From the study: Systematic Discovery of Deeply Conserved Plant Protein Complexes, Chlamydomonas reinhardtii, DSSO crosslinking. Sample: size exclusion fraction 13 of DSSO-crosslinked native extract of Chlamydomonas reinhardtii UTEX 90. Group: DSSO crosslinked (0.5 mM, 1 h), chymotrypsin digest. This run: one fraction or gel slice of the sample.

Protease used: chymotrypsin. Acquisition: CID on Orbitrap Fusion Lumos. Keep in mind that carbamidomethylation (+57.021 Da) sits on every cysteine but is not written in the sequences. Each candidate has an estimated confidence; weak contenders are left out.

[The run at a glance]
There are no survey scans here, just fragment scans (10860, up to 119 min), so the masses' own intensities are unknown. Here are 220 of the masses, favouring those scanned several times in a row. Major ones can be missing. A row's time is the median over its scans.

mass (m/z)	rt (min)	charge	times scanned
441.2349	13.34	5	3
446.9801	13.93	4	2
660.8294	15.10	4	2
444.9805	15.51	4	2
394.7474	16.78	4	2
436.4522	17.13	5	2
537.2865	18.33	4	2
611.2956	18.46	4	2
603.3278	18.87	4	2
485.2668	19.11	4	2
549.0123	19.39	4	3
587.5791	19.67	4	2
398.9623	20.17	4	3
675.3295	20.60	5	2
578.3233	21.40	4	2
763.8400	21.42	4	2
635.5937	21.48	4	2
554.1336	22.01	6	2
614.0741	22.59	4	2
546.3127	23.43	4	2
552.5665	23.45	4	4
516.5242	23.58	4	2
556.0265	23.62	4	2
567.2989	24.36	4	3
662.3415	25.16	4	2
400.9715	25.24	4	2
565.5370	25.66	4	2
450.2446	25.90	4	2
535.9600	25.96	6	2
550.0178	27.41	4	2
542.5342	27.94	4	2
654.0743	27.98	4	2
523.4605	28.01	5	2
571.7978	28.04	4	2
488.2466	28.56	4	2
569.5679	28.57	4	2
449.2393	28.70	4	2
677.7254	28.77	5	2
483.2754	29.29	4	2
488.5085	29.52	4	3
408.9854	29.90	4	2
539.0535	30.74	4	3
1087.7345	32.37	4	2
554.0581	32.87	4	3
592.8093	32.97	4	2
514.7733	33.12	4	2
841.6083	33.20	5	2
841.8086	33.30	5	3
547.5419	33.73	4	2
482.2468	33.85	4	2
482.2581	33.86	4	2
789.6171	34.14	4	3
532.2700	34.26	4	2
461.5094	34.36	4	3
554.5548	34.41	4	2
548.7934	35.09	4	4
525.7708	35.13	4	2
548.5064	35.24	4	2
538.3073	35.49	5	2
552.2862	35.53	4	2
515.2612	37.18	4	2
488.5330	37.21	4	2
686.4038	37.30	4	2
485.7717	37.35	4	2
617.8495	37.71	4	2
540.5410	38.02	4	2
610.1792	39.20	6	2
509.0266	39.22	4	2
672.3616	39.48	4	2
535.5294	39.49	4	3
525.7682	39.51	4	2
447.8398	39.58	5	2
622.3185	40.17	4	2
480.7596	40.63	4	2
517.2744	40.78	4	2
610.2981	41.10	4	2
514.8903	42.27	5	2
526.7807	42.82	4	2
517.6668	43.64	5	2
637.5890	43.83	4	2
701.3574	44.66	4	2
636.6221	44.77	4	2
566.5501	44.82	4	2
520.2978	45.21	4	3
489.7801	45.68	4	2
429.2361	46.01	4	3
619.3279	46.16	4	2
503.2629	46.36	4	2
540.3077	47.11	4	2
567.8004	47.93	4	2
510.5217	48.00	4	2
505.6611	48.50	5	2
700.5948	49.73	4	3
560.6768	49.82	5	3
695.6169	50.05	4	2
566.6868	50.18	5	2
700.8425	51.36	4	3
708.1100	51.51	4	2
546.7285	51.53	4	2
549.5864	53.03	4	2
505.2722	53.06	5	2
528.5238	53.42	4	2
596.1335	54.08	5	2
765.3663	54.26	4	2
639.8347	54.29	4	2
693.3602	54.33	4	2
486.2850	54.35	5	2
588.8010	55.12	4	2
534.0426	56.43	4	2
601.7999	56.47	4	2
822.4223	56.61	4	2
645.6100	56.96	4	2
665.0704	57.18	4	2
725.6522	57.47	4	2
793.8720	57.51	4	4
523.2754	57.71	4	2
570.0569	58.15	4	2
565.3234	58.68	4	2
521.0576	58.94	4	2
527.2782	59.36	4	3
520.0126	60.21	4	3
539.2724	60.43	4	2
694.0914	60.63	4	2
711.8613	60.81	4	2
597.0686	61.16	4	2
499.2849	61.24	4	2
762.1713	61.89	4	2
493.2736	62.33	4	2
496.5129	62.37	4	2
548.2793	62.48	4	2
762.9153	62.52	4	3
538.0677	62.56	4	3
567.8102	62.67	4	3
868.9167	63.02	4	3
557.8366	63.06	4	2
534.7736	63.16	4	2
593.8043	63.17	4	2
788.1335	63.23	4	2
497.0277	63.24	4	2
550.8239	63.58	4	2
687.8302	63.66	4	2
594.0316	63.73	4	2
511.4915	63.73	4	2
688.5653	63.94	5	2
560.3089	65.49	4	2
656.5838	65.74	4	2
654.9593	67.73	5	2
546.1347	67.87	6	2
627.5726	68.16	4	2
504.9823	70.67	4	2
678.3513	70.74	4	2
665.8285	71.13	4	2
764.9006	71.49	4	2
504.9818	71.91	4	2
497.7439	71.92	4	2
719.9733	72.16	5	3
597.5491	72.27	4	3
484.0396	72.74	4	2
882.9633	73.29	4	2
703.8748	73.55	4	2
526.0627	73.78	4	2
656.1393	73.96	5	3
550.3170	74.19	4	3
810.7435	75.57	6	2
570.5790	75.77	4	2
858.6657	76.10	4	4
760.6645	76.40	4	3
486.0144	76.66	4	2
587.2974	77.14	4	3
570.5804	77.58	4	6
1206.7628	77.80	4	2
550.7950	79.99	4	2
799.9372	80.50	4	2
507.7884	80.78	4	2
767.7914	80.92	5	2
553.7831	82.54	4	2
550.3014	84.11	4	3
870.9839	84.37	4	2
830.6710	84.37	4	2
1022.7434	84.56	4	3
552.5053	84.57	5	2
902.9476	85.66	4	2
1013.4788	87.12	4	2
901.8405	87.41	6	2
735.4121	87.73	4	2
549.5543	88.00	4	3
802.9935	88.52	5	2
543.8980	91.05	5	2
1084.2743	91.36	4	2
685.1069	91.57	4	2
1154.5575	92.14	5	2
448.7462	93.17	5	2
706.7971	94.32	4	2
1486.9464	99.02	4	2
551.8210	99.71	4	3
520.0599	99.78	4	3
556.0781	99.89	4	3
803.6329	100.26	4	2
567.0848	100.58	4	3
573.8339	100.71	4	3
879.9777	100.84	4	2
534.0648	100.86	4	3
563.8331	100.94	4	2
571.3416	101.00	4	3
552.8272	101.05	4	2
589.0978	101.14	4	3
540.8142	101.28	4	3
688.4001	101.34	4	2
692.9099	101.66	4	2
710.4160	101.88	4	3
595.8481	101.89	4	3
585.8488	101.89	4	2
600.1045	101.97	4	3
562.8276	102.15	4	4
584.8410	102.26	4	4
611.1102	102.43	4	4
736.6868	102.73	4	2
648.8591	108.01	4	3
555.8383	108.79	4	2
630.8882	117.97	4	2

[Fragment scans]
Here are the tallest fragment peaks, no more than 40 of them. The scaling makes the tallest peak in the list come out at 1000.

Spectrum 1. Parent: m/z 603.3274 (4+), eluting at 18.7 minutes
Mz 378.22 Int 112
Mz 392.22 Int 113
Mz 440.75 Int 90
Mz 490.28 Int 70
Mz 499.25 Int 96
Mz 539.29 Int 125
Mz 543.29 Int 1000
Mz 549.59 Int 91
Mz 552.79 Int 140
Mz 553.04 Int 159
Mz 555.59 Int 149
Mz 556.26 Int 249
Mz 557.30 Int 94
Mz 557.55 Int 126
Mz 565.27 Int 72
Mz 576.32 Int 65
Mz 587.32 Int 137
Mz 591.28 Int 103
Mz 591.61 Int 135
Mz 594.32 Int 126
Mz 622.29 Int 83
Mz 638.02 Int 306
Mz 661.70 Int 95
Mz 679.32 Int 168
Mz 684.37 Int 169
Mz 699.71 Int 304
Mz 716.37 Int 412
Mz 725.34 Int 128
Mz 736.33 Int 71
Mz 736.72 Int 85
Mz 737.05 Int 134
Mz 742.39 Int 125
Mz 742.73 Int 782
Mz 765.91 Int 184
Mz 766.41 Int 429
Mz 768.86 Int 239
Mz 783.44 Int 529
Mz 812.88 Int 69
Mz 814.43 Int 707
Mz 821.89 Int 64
Sequence: LAENAGKVPVGSNPRAM[Oxidation]KNAEKL
Probability: 99%
From: Large ribosomal subunit protein bL28c (CHLRE_06g265800v5, A8HWS8)
Annotated peaks:
mz,ion
392.22,b8++
440.75,b9++
490.28,b10++
499.25,b5+
543.29,y15+++
557.30,y21++++
557.55,y21++++ isotope
576.32,y16+++
587.32,y10++
638.02,y18+++
661.70,y19+++
684.37,b7+
699.71,y20+++
716.37,y13++
742.73,y21+++
765.91,y14++
766.41,y22+++
783.44,b8+
814.43,y15++

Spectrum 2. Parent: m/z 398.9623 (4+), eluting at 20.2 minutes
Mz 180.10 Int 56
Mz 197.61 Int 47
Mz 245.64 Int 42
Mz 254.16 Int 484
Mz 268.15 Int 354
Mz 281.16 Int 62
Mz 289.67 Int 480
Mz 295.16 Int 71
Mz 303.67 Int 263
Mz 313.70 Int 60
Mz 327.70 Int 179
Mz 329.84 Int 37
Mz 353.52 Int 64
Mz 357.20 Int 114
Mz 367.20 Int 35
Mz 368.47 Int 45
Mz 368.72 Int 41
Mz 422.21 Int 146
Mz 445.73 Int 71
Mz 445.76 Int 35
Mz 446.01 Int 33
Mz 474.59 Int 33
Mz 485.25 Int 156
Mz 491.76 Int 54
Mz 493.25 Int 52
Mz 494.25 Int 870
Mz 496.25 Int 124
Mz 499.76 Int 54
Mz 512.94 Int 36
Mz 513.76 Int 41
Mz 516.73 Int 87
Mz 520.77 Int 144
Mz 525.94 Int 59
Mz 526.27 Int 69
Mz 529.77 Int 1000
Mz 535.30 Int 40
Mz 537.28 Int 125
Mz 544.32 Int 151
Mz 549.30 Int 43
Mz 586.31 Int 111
Sequence: GNHIIAPHTGVSRAY
Probability: 99%
From: Uncharacterized protein (CHLRE_07g352000v5, A0A2K3DLE7)
Annotated peaks:
mz,ion
268.15,b5++
295.16,b6-NH3++
303.67,b6++
329.84,y9+++
353.52,y10+++
422.21,b4+
445.73,y8++
474.59,y13+++
485.25,y9-H2O++
494.25,y9++
496.25,y4+
499.76,b10++
520.77,y10-H2O++
529.77,y10++
535.30,b5+
549.30,b11++
586.31,y11++

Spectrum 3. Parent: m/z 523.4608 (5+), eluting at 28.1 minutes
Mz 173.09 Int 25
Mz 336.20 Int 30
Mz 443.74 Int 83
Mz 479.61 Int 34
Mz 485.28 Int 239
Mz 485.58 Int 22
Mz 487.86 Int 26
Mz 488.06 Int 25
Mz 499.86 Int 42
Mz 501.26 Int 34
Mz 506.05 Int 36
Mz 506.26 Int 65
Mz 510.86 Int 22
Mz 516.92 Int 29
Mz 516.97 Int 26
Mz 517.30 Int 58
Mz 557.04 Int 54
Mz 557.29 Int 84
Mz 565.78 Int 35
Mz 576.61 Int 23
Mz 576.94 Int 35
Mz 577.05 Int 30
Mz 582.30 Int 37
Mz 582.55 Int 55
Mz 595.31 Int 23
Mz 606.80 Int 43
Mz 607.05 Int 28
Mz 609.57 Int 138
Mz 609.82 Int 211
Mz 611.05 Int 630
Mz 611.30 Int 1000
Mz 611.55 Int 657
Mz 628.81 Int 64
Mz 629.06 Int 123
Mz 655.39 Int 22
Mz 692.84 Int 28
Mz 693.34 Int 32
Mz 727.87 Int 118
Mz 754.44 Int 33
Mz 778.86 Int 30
Sequence: TADAAAACKRPAAEVEDAKTM[Oxidation]IAVH
Probability: 90%
From: Fe-assimilating protein 1 (h43, Q9LD42)
Annotated peaks:
mz,ion
173.09,b2+
443.74,y8++
501.26,y9++
565.78,y10++
576.61,b17+++
576.94,b17+++ isotope
606.80,y11-NH3++
692.84,b14++
693.34,b14++ isotope

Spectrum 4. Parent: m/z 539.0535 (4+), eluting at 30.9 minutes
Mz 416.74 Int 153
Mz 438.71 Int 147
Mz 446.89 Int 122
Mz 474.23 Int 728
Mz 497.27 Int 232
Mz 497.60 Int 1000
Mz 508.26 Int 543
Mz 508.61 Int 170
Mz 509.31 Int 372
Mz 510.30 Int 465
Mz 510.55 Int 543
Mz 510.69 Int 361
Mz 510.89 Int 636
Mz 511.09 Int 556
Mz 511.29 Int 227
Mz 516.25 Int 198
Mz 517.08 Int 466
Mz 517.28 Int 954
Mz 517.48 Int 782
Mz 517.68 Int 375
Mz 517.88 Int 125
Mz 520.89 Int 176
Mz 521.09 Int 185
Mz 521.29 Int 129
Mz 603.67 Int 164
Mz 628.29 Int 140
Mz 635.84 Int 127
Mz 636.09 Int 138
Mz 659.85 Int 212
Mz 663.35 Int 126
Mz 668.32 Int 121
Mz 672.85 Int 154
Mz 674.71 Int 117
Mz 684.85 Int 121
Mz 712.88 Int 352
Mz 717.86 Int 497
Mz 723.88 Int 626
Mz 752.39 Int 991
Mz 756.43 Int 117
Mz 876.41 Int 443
Sequence: DTKGPEIRTGTLKDGKPVQL
Probability: 40%
From: Pyruvate kinase (CHLRE_12g533550v5, A8IVR6), if the peptide is right
Annotated peaks:
mz,ion
509.31,y14+++
510.30,y19++++
510.55,y19++++ isotope
603.67,y17+++
628.29,b6+
674.71,b19+++
756.43,y7+

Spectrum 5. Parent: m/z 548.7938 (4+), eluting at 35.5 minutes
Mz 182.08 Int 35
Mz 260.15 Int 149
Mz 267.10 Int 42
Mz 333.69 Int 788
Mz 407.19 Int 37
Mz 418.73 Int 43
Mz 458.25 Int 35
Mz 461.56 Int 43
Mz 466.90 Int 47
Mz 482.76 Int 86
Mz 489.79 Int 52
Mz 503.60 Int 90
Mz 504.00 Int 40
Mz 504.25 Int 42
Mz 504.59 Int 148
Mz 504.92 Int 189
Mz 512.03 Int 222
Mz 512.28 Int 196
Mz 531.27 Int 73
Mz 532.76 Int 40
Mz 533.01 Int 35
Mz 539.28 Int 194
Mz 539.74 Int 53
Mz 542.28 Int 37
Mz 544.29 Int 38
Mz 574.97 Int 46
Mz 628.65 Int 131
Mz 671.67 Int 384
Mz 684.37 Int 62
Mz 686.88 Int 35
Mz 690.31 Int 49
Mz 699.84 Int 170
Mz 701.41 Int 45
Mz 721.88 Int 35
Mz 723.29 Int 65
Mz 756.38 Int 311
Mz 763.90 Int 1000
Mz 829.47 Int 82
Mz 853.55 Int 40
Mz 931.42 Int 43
Sequence: IRAEVDRVSGQLSDSRTRF
Probability: 60%
From: Splicing factor 3B subunit 3 (CHLRE_08g372800v5, A0A2K3DHC5), if the peptide is right
Annotated peaks:
mz,ion
333.69,y5++
503.60,y13+++
544.29,p-H2O++++
574.97,y15+++
684.37,b6+
763.90,b14++

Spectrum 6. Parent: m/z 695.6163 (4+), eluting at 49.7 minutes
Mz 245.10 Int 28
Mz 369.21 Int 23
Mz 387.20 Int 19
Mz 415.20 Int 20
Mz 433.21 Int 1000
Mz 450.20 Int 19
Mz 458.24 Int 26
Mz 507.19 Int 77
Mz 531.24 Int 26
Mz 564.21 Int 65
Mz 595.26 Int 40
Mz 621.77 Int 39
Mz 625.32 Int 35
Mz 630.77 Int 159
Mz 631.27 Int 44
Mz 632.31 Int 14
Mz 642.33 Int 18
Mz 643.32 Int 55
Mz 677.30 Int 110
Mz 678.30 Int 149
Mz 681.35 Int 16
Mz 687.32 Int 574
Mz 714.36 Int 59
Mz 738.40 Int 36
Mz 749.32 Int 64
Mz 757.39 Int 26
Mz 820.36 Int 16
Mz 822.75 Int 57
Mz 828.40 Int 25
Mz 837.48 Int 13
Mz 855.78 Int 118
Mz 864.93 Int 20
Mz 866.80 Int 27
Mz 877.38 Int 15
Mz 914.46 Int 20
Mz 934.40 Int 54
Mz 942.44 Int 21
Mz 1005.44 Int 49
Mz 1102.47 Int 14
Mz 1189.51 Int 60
Sequence: TLVGEEAREQAAKDKSSAAVIDVTKY
Probability: 90%
From: Large ribosomal subunit protein uL15/eL18 domain-containing protein (CHLRE_02g115200v5, A8I2T0)
Annotated peaks:
mz,ion
625.32,y5+
681.35,b20+++
738.40,y6+
757.39,b22+++
822.75,y23+++
837.48,y7+
855.78,y24+++
866.80,b25+++

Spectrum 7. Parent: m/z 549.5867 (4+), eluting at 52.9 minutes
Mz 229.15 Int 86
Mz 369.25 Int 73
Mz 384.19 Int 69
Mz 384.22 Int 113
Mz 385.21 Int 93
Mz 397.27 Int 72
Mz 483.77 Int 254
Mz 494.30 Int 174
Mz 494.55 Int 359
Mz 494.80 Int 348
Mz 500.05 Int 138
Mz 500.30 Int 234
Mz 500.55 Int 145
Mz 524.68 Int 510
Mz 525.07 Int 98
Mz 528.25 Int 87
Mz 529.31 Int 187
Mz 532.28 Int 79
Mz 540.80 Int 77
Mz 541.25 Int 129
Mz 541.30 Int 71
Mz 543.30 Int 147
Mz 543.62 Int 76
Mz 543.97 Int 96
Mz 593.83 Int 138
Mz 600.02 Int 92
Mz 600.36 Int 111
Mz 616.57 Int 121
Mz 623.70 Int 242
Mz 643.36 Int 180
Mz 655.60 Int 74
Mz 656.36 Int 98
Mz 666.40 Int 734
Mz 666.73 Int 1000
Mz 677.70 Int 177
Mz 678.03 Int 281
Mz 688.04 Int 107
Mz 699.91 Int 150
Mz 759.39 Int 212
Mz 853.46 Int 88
Sequence: VVKAIGTKLVEGRVDSVRGVL
Probability: 90%
From: Uncharacterized protein (CHLRE_09g417200v5, A8J538)
Annotated peaks:
mz,ion
500.05,y19++++
500.30,y19++++ isotope
500.55,y19++++ 2nd isotope
529.31,y10++
593.83,y11++
600.02,y17+++
600.36,y17+++ isotope
623.70,y18+++
643.36,y12++
666.40,y19+++
666.73,y19+++ isotope
699.91,y13++

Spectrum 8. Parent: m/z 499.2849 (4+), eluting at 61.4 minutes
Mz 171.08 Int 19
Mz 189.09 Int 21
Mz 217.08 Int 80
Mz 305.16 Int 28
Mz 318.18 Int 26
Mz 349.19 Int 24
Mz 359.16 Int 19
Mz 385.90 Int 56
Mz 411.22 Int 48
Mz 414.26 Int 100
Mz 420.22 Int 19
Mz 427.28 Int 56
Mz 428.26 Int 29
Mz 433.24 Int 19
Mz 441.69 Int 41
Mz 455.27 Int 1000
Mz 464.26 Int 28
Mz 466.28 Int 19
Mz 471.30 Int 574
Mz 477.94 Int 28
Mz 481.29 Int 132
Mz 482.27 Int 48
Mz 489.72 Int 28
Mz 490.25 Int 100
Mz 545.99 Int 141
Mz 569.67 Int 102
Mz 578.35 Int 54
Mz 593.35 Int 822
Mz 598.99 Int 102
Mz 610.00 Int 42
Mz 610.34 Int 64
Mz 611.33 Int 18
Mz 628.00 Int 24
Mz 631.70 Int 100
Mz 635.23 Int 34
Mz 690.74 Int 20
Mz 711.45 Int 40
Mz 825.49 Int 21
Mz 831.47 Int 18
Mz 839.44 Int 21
Sequence: TDAAPRAGVPSLKAAIAAKW
Probability: 90%
From: superoxide dismutase (MSD3, A8J3M8)
Annotated peaks:
mz,ion
189.09,a2+
217.08,b2+
359.16,b4+
385.90,y11+++
420.22,b9++
481.29,PRAGV internal
545.99,y16+++
569.67,y17+++
578.35,y11++
593.35,y18+++
631.70,y19+++
831.47,b18++
839.44,b9+

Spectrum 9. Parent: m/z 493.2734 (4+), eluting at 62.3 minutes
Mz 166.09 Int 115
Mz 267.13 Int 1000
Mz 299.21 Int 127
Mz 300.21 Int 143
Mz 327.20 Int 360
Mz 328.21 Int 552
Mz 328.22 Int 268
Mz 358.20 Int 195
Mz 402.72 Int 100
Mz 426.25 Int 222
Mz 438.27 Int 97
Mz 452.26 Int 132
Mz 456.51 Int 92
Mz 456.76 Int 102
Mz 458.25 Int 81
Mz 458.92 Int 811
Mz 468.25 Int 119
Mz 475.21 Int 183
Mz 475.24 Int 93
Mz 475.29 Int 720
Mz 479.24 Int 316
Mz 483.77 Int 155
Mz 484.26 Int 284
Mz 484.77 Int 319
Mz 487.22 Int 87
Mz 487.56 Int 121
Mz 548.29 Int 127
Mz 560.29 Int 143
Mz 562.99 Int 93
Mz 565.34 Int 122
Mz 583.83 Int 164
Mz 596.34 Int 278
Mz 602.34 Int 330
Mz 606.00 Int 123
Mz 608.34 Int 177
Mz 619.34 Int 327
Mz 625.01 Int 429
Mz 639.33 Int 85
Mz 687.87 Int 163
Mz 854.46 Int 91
Sequence: PGELAKHAVSEGTKAVTKF
Probability: 99%
From: Histone H2B.3 (P54346) (or a close relative)
Annotated peaks:
mz,ion
166.09,y1+
299.21,KAV internal
358.20,b7-H2O++
402.72,b8++
426.25,y8++
452.26,b9++
458.92,y13+++
468.25,b5+
560.29,b11++
562.99,y16+++
565.34,y5+
583.83,y11++
596.34,b6+
602.34,b18+++
606.00,y17+++
619.34,y12++
625.01,y18+++
639.33,b13++
687.87,y13++

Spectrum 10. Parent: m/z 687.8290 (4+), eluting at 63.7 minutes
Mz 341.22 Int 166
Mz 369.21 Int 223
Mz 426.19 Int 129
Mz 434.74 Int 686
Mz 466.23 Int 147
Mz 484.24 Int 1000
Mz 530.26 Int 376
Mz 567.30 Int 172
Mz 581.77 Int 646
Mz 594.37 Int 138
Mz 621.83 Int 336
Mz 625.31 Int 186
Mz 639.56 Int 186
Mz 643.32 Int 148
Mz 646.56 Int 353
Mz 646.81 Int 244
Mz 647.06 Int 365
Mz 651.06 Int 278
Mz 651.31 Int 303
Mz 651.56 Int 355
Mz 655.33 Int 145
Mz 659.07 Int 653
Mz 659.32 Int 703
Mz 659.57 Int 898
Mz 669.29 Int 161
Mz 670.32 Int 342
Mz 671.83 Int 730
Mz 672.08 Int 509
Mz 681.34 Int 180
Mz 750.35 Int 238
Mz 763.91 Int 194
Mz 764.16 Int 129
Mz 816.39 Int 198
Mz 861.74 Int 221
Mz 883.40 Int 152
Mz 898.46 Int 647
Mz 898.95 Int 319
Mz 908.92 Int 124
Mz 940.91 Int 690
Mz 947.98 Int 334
Sequence: DYRM[Oxidation]GTLIDRFDEHDGPVRGVHF
Probability: 60%
From: Coatomer subunit alpha (CHLRE_13g565850v5, A0A2K3CZA0), if the peptide is right
Annotated peaks:
mz,ion
434.74,y8++
625.31,y11++
659.07,y22++++
659.32,y22++++ isotope
659.57,y22++++ 2nd isotope
671.83,p-CH4SO++++
672.08,p-CH4SO++++ isotope
750.35,b12++
861.74,b22+++
883.40,b14++
940.91,b15++

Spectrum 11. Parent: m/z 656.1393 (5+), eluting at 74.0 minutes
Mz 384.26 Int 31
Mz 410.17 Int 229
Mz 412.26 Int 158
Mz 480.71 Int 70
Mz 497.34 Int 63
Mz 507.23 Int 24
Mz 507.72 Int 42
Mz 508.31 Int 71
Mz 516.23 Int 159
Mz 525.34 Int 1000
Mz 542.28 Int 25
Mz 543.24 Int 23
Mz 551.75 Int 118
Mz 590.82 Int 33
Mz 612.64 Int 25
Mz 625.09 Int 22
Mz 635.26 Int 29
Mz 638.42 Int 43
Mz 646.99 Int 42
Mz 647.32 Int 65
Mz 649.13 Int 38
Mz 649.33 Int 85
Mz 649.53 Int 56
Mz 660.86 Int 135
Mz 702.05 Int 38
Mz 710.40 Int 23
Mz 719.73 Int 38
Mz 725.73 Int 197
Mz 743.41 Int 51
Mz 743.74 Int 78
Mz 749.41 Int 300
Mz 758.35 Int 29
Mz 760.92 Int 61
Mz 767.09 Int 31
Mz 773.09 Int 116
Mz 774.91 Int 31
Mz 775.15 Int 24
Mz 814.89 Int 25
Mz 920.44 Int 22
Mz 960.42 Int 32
Sequence: GFVHFEDQAAADRAIQTVNQKEIEGKIVY
Probability: 90%
From: Polyadenylate-binding protein (CHLRE_01g039300v5, A0A2K3E7A5)
Annotated peaks:
mz,ion
480.71,b8++
507.23,b9-H2O++
507.72,b9-NH3++
516.23,b9++
543.24,b10-NH3++
551.75,b10++
660.86,y11++
702.05,y18+++
710.40,y12++
725.73,y19+++
749.41,y20+++
758.35,b14++
760.92,y13++
773.09,y21+++
814.89,b15++
920.44,b17-H2O++
960.42,b8+

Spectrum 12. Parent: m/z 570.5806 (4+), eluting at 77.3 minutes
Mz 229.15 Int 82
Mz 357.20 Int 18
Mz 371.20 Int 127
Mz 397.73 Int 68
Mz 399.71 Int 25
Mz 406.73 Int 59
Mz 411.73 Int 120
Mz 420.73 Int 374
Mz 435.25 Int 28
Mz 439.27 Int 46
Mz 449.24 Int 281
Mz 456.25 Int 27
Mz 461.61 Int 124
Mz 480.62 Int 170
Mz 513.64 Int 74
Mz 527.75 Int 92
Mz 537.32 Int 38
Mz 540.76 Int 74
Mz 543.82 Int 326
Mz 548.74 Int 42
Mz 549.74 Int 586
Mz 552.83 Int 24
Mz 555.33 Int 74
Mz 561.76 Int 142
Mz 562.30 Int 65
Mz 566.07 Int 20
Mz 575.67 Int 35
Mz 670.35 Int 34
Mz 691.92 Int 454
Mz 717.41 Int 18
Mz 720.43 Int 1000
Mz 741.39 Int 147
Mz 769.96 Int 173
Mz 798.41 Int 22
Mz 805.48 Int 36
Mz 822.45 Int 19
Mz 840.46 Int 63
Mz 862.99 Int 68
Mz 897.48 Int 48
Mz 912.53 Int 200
Sequence: AREVVDAVGPVVVEAAKKTVEL
Probability: 90%
From: Calcium sensing receptor (CaS, Q75T33)
Annotated peaks:
mz,ion
371.20,b7++
411.73,b8-H2O++
420.73,b8++
449.24,b9++
456.25,b4+
461.61,y13+++
480.62,y14+++
513.64,y15+++
537.32,y16+++
555.33,b5+
575.67,y17+++
670.35,b6+
691.92,y13++
720.43,y14++
741.39,b7+
769.96,y15++
805.48,y16++
822.45,b8-H2O+
840.46,b8+
862.99,y17++
897.48,b9+
912.53,y18++

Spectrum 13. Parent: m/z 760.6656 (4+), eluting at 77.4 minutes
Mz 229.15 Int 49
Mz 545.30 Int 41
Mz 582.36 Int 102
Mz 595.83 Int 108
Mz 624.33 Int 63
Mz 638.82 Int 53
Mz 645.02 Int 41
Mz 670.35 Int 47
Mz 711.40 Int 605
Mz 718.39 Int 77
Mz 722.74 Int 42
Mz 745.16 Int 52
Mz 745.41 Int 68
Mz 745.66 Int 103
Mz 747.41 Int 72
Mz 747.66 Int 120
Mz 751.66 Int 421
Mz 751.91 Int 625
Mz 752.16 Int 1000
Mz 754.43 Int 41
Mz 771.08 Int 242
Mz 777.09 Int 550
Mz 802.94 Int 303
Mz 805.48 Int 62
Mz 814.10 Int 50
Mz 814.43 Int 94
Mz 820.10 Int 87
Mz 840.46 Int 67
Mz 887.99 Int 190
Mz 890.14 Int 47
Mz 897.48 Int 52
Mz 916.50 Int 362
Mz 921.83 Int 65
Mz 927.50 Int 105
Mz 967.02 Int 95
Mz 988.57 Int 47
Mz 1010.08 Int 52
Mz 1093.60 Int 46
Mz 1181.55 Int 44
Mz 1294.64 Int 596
Sequence: LQLQVEPPTTTGGIPATIEAVEKRKAEY
Probability: 90%
From: Uncharacterized protein (CHLRE_11g478800v5, A0A2K3D8I4)
Annotated peaks:
mz,ion
582.36,b5+
645.02,y18+++
711.40,b6+
745.41,y13-H2O++
777.09,y22+++
802.94,y14++
820.10,y23+++
887.99,y16++
916.50,y17++
967.02,y18++
1093.60,y9+

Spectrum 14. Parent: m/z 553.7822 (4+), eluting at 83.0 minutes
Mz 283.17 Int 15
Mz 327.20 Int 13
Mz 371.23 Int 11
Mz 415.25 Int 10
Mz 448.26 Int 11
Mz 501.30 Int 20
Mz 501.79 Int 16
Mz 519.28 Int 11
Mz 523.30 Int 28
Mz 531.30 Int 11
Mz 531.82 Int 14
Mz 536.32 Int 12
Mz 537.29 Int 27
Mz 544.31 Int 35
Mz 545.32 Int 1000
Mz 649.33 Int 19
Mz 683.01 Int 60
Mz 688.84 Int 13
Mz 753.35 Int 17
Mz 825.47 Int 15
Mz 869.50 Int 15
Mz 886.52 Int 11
Sequence: IHTLLEEAENERM[Oxidation]HLITF
Probability: 60%
From: Ubiquinol oxidase (AOX1, O65000), if the peptide is right
Annotated peaks:
mz,ion
649.33,b16+++
683.01,b17+++
688.84,y11++
753.35,y12++
869.50,y7-CH4SO+

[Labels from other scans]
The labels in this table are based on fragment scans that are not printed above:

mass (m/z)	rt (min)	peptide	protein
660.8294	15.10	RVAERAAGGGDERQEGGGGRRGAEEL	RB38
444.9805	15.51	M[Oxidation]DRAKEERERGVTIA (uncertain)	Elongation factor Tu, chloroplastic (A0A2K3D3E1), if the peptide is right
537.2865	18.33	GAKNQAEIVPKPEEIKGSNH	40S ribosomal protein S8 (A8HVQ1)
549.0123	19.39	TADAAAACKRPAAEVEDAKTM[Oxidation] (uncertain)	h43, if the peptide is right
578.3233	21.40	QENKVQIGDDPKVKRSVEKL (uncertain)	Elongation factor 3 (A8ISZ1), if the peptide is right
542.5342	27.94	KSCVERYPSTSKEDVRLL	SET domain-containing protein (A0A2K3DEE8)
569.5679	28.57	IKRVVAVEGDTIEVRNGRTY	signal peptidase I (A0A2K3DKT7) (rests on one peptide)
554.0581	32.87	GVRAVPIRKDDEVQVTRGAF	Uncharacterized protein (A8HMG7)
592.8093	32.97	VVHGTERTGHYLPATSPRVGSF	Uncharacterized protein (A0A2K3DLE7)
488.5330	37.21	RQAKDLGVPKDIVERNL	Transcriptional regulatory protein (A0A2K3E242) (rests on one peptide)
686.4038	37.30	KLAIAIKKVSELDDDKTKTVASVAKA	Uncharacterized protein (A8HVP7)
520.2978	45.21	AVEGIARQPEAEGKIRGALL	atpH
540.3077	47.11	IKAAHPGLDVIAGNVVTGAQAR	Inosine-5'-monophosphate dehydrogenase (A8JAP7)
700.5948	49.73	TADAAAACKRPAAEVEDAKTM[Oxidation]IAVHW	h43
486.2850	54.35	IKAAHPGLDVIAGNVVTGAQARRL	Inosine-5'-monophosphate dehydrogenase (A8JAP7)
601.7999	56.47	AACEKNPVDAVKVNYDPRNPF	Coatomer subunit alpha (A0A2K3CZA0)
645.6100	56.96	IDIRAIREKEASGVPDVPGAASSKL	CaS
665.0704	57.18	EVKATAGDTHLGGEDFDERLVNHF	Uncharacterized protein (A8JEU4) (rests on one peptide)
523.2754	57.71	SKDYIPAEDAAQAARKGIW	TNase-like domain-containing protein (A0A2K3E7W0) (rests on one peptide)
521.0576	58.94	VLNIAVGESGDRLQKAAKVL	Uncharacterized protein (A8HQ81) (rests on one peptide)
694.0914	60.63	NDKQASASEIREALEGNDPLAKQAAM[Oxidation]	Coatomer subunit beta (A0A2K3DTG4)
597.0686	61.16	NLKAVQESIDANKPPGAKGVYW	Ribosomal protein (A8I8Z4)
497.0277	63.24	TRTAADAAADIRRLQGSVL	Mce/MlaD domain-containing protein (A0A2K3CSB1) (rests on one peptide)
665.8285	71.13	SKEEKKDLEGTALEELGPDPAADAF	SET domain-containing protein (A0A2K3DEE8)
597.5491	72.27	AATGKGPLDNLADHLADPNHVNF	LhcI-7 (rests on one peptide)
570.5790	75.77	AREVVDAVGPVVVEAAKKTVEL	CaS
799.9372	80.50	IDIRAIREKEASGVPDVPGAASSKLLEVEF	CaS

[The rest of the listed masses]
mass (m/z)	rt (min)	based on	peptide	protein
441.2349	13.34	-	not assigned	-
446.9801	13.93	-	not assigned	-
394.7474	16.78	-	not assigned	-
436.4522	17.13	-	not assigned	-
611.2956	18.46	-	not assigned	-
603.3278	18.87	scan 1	LAENAGKVPVGSNPRAM[Oxidation]KNAEKL	Large ribosomal subunit protein bL28c (A8HWS8)
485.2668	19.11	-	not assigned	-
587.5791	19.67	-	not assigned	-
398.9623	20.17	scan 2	GNHIIAPHTGVSRAY	Uncharacterized protein (A0A2K3DLE7)
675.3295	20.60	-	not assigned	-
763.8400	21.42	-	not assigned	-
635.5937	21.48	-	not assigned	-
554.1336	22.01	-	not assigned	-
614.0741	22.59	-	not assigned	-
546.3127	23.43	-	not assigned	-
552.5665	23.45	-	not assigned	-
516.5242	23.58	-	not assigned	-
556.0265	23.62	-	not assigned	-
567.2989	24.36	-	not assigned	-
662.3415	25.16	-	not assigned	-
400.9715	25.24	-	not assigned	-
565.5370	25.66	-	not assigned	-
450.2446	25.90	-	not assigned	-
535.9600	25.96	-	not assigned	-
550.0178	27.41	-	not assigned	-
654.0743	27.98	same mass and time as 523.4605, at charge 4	TADAAAACKRPAAEVEDAKTM[Oxidation]IAVH	h43
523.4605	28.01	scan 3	TADAAAACKRPAAEVEDAKTM[Oxidation]IAVH	h43
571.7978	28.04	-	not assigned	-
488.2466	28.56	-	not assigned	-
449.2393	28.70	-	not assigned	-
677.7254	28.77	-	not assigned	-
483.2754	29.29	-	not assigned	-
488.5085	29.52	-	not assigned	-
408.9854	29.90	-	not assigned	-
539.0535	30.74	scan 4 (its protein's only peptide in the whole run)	DTKGPEIRTGTLKDGKPVQL (only a guess)	Pyruvate kinase (A8IVR6), if the peptide is right (rests on one peptide)
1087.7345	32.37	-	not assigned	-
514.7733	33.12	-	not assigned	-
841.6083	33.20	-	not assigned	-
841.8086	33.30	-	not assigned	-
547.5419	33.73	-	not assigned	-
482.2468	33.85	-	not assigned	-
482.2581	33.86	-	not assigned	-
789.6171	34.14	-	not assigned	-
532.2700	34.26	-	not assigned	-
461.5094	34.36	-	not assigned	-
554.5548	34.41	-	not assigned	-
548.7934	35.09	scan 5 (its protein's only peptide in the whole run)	IRAEVDRVSGQLSDSRTRF (uncertain)	Splicing factor 3B subunit 3 (A0A2K3DHC5), if the peptide is right (rests on one peptide)
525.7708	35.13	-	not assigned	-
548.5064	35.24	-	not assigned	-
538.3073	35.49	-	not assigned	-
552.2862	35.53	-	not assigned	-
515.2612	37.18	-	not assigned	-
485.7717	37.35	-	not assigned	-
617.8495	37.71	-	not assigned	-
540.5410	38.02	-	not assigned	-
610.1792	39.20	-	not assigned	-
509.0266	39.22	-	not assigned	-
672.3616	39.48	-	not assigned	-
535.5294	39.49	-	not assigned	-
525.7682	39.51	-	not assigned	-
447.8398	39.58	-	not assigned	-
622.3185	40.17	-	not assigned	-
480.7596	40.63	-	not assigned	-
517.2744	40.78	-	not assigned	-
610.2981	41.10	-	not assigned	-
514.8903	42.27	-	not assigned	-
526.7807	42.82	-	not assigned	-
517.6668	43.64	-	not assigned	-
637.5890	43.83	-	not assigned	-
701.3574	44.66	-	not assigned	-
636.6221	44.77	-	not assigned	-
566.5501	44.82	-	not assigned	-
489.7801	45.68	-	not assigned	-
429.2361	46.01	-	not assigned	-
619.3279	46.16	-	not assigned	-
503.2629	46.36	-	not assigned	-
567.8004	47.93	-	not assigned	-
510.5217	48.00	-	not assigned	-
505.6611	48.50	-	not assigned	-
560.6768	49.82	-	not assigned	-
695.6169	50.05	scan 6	TLVGEEAREQAAKDKSSAAVIDVTKY	Large ribosomal subunit protein uL15/eL18 domain-containing protein (A8I2T0)
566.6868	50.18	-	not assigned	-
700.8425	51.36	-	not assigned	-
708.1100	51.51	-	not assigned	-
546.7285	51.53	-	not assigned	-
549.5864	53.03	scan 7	VVKAIGTKLVEGRVDSVRGVL	Uncharacterized protein (A8J538)
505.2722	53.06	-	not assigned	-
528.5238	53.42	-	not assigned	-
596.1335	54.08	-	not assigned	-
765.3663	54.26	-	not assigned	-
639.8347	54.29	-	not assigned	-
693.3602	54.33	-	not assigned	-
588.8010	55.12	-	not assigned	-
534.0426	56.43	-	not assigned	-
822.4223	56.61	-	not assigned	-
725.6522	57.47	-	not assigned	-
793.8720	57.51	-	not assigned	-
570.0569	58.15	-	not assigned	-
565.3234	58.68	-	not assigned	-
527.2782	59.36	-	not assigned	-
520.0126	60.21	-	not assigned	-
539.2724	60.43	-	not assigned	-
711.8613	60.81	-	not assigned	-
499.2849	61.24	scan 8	TDAAPRAGVPSLKAAIAAKW	MSD3
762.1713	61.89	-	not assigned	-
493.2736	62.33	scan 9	PGELAKHAVSEGTKAVTKF	Histone H2B.3 (P54346) (or a close relative)
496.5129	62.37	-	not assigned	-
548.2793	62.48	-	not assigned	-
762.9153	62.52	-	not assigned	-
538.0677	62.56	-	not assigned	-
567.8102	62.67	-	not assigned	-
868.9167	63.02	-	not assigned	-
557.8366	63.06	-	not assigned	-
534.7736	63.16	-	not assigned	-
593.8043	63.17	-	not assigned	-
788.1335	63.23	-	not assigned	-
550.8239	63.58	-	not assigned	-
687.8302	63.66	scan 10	DYRM[Oxidation]GTLIDRFDEHDGPVRGVHF (uncertain)	Coatomer subunit alpha (A0A2K3CZA0), if the peptide is right
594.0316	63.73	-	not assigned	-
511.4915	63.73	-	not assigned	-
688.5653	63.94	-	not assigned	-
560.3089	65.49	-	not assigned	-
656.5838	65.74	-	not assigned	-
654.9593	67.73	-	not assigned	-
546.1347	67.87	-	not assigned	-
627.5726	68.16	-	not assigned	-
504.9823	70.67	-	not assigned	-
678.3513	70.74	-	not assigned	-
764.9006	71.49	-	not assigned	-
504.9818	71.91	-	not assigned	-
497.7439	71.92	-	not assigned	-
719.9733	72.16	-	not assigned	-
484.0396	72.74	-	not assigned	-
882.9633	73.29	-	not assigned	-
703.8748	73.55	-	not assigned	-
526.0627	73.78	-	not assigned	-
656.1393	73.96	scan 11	GFVHFEDQAAADRAIQTVNQKEIEGKIVY	Polyadenylate-binding protein (A0A2K3E7A5)
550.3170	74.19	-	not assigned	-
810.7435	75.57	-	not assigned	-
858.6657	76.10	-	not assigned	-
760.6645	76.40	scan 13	LQLQVEPPTTTGGIPATIEAVEKRKAEY	Uncharacterized protein (A0A2K3D8I4)
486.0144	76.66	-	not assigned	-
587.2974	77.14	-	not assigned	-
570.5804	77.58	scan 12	AREVVDAVGPVVVEAAKKTVEL	CaS
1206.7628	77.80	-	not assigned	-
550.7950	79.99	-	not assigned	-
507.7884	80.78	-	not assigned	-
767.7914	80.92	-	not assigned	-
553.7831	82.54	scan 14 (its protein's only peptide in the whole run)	IHTLLEEAENERM[Oxidation]HLITF (uncertain)	AOX1, if the peptide is right (rests on one peptide)
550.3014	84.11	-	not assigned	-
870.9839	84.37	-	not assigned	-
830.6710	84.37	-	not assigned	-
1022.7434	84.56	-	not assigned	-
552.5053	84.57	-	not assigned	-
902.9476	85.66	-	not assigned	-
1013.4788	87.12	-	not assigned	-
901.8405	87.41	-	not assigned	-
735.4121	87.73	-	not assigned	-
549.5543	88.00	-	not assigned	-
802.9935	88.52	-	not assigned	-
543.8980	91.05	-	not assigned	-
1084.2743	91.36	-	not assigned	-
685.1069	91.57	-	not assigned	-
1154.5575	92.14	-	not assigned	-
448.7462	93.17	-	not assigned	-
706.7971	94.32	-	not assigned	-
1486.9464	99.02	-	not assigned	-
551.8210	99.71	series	probably a PEG-type polymer or detergent, one of a series 44.026 Da apart in neutral mass	-
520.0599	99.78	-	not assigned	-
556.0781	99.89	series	probably a PEG-type polymer or detergent, one of a series 44.026 Da apart in neutral mass	-
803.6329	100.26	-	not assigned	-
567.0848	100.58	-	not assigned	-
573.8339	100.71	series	probably a PEG-type polymer or detergent, one of a series 44.026 Da apart in neutral mass	-
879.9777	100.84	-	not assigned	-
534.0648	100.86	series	probably a PEG-type polymer or detergent, one of a series 44.026 Da apart in neutral mass	-
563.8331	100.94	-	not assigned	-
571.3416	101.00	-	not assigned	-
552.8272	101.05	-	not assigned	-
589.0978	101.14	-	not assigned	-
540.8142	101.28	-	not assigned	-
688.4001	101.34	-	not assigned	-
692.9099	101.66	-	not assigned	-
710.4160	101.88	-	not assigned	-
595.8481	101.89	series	probably a PEG-type polymer or detergent, one of a series 44.026 Da apart in neutral mass	-
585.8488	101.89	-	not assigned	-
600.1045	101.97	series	probably a PEG-type polymer or detergent, one of a series 44.026 Da apart in neutral mass	-
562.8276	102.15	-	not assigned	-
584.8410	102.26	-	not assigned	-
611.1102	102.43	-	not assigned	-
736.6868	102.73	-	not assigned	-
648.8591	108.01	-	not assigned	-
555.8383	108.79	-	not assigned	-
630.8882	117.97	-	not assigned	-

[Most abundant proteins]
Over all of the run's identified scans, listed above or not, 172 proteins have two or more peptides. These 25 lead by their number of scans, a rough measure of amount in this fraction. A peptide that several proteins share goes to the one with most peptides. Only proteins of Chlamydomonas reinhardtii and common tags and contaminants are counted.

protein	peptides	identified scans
Fe-assimilating protein 1 (h43, Q9LD42)	11	28
Calcium sensing receptor (CaS, Q75T33)	6	16
Elongation factor Tu, chloroplastic (CHLRE_12g498600v5, A0A2K3D3E1)	11	15
Coatomer subunit alpha (CHLRE_13g565850v5, A0A2K3CZA0)	10	15
Ribulose bisphosphate carboxylase large chain (rbcL, P00877)	9	15
ATP synthase subunit alpha (atpA, Q96550)	8	11
Protein disulfide-isomerase (PDI, O48949)	8	10
Uncharacterized protein (CHLRE_07g352000v5, A0A2K3DLE7)	7	10
Geranylgeranyl diphosphate reductase, chloroplastic (CHLRE_01g050950v5, A8HNE8)	5	9
Glyceraldehyde-3-phosphate dehydrogenase A, chloroplastic (GAPA, P50362)	7	8
Uncharacterized protein (CHLRE_06g278125v5, A0A2K3DNX1)	7	8
Uncharacterized protein (CHLRE_11g478800v5, A0A2K3D8I4)	4	8
DEK-C domain-containing protein (CHLRE_12g513150v5, A8JH97)	4	8
Ribosomal protein (CHLRE_02g088900v5, A8I8Z4)	6	7
Elongation factor 3 (CHLRE_04g222700v5, A8ISZ1)	5	7
Uncharacterized protein (CHLRE_01g001100v5, A0A2K3E4N7)	5	7
Uncharacterized protein (CHLRE_09g416350v5, A8J513)	5	7
Uncharacterized protein (CHLRE_09g388200v5, A8IZK3)	5	7
Uncharacterized protein (CHLRE_13g568900v5, A8HS59)	5	7
Uncharacterized protein (CHLRE_01g040000v5, A8HMG7)	5	7
Inosine-5'-monophosphate dehydrogenase (CHLRE_14g614300v5, A8JAP7)	4	7
Uncharacterized protein (CHLRE_06g272850v5, A8HVP7)	4	7
Small ribosomal subunit protein eS19 (CHLRE_02g106600v5, A8I403)	3	7
Right handed beta helix domain-containing protein (CHLRE_09g401050v5, A0A2K3DCU8)	6	6
ATP synthase subunit alpha, chloroplastic (atpA, P26526)	5	6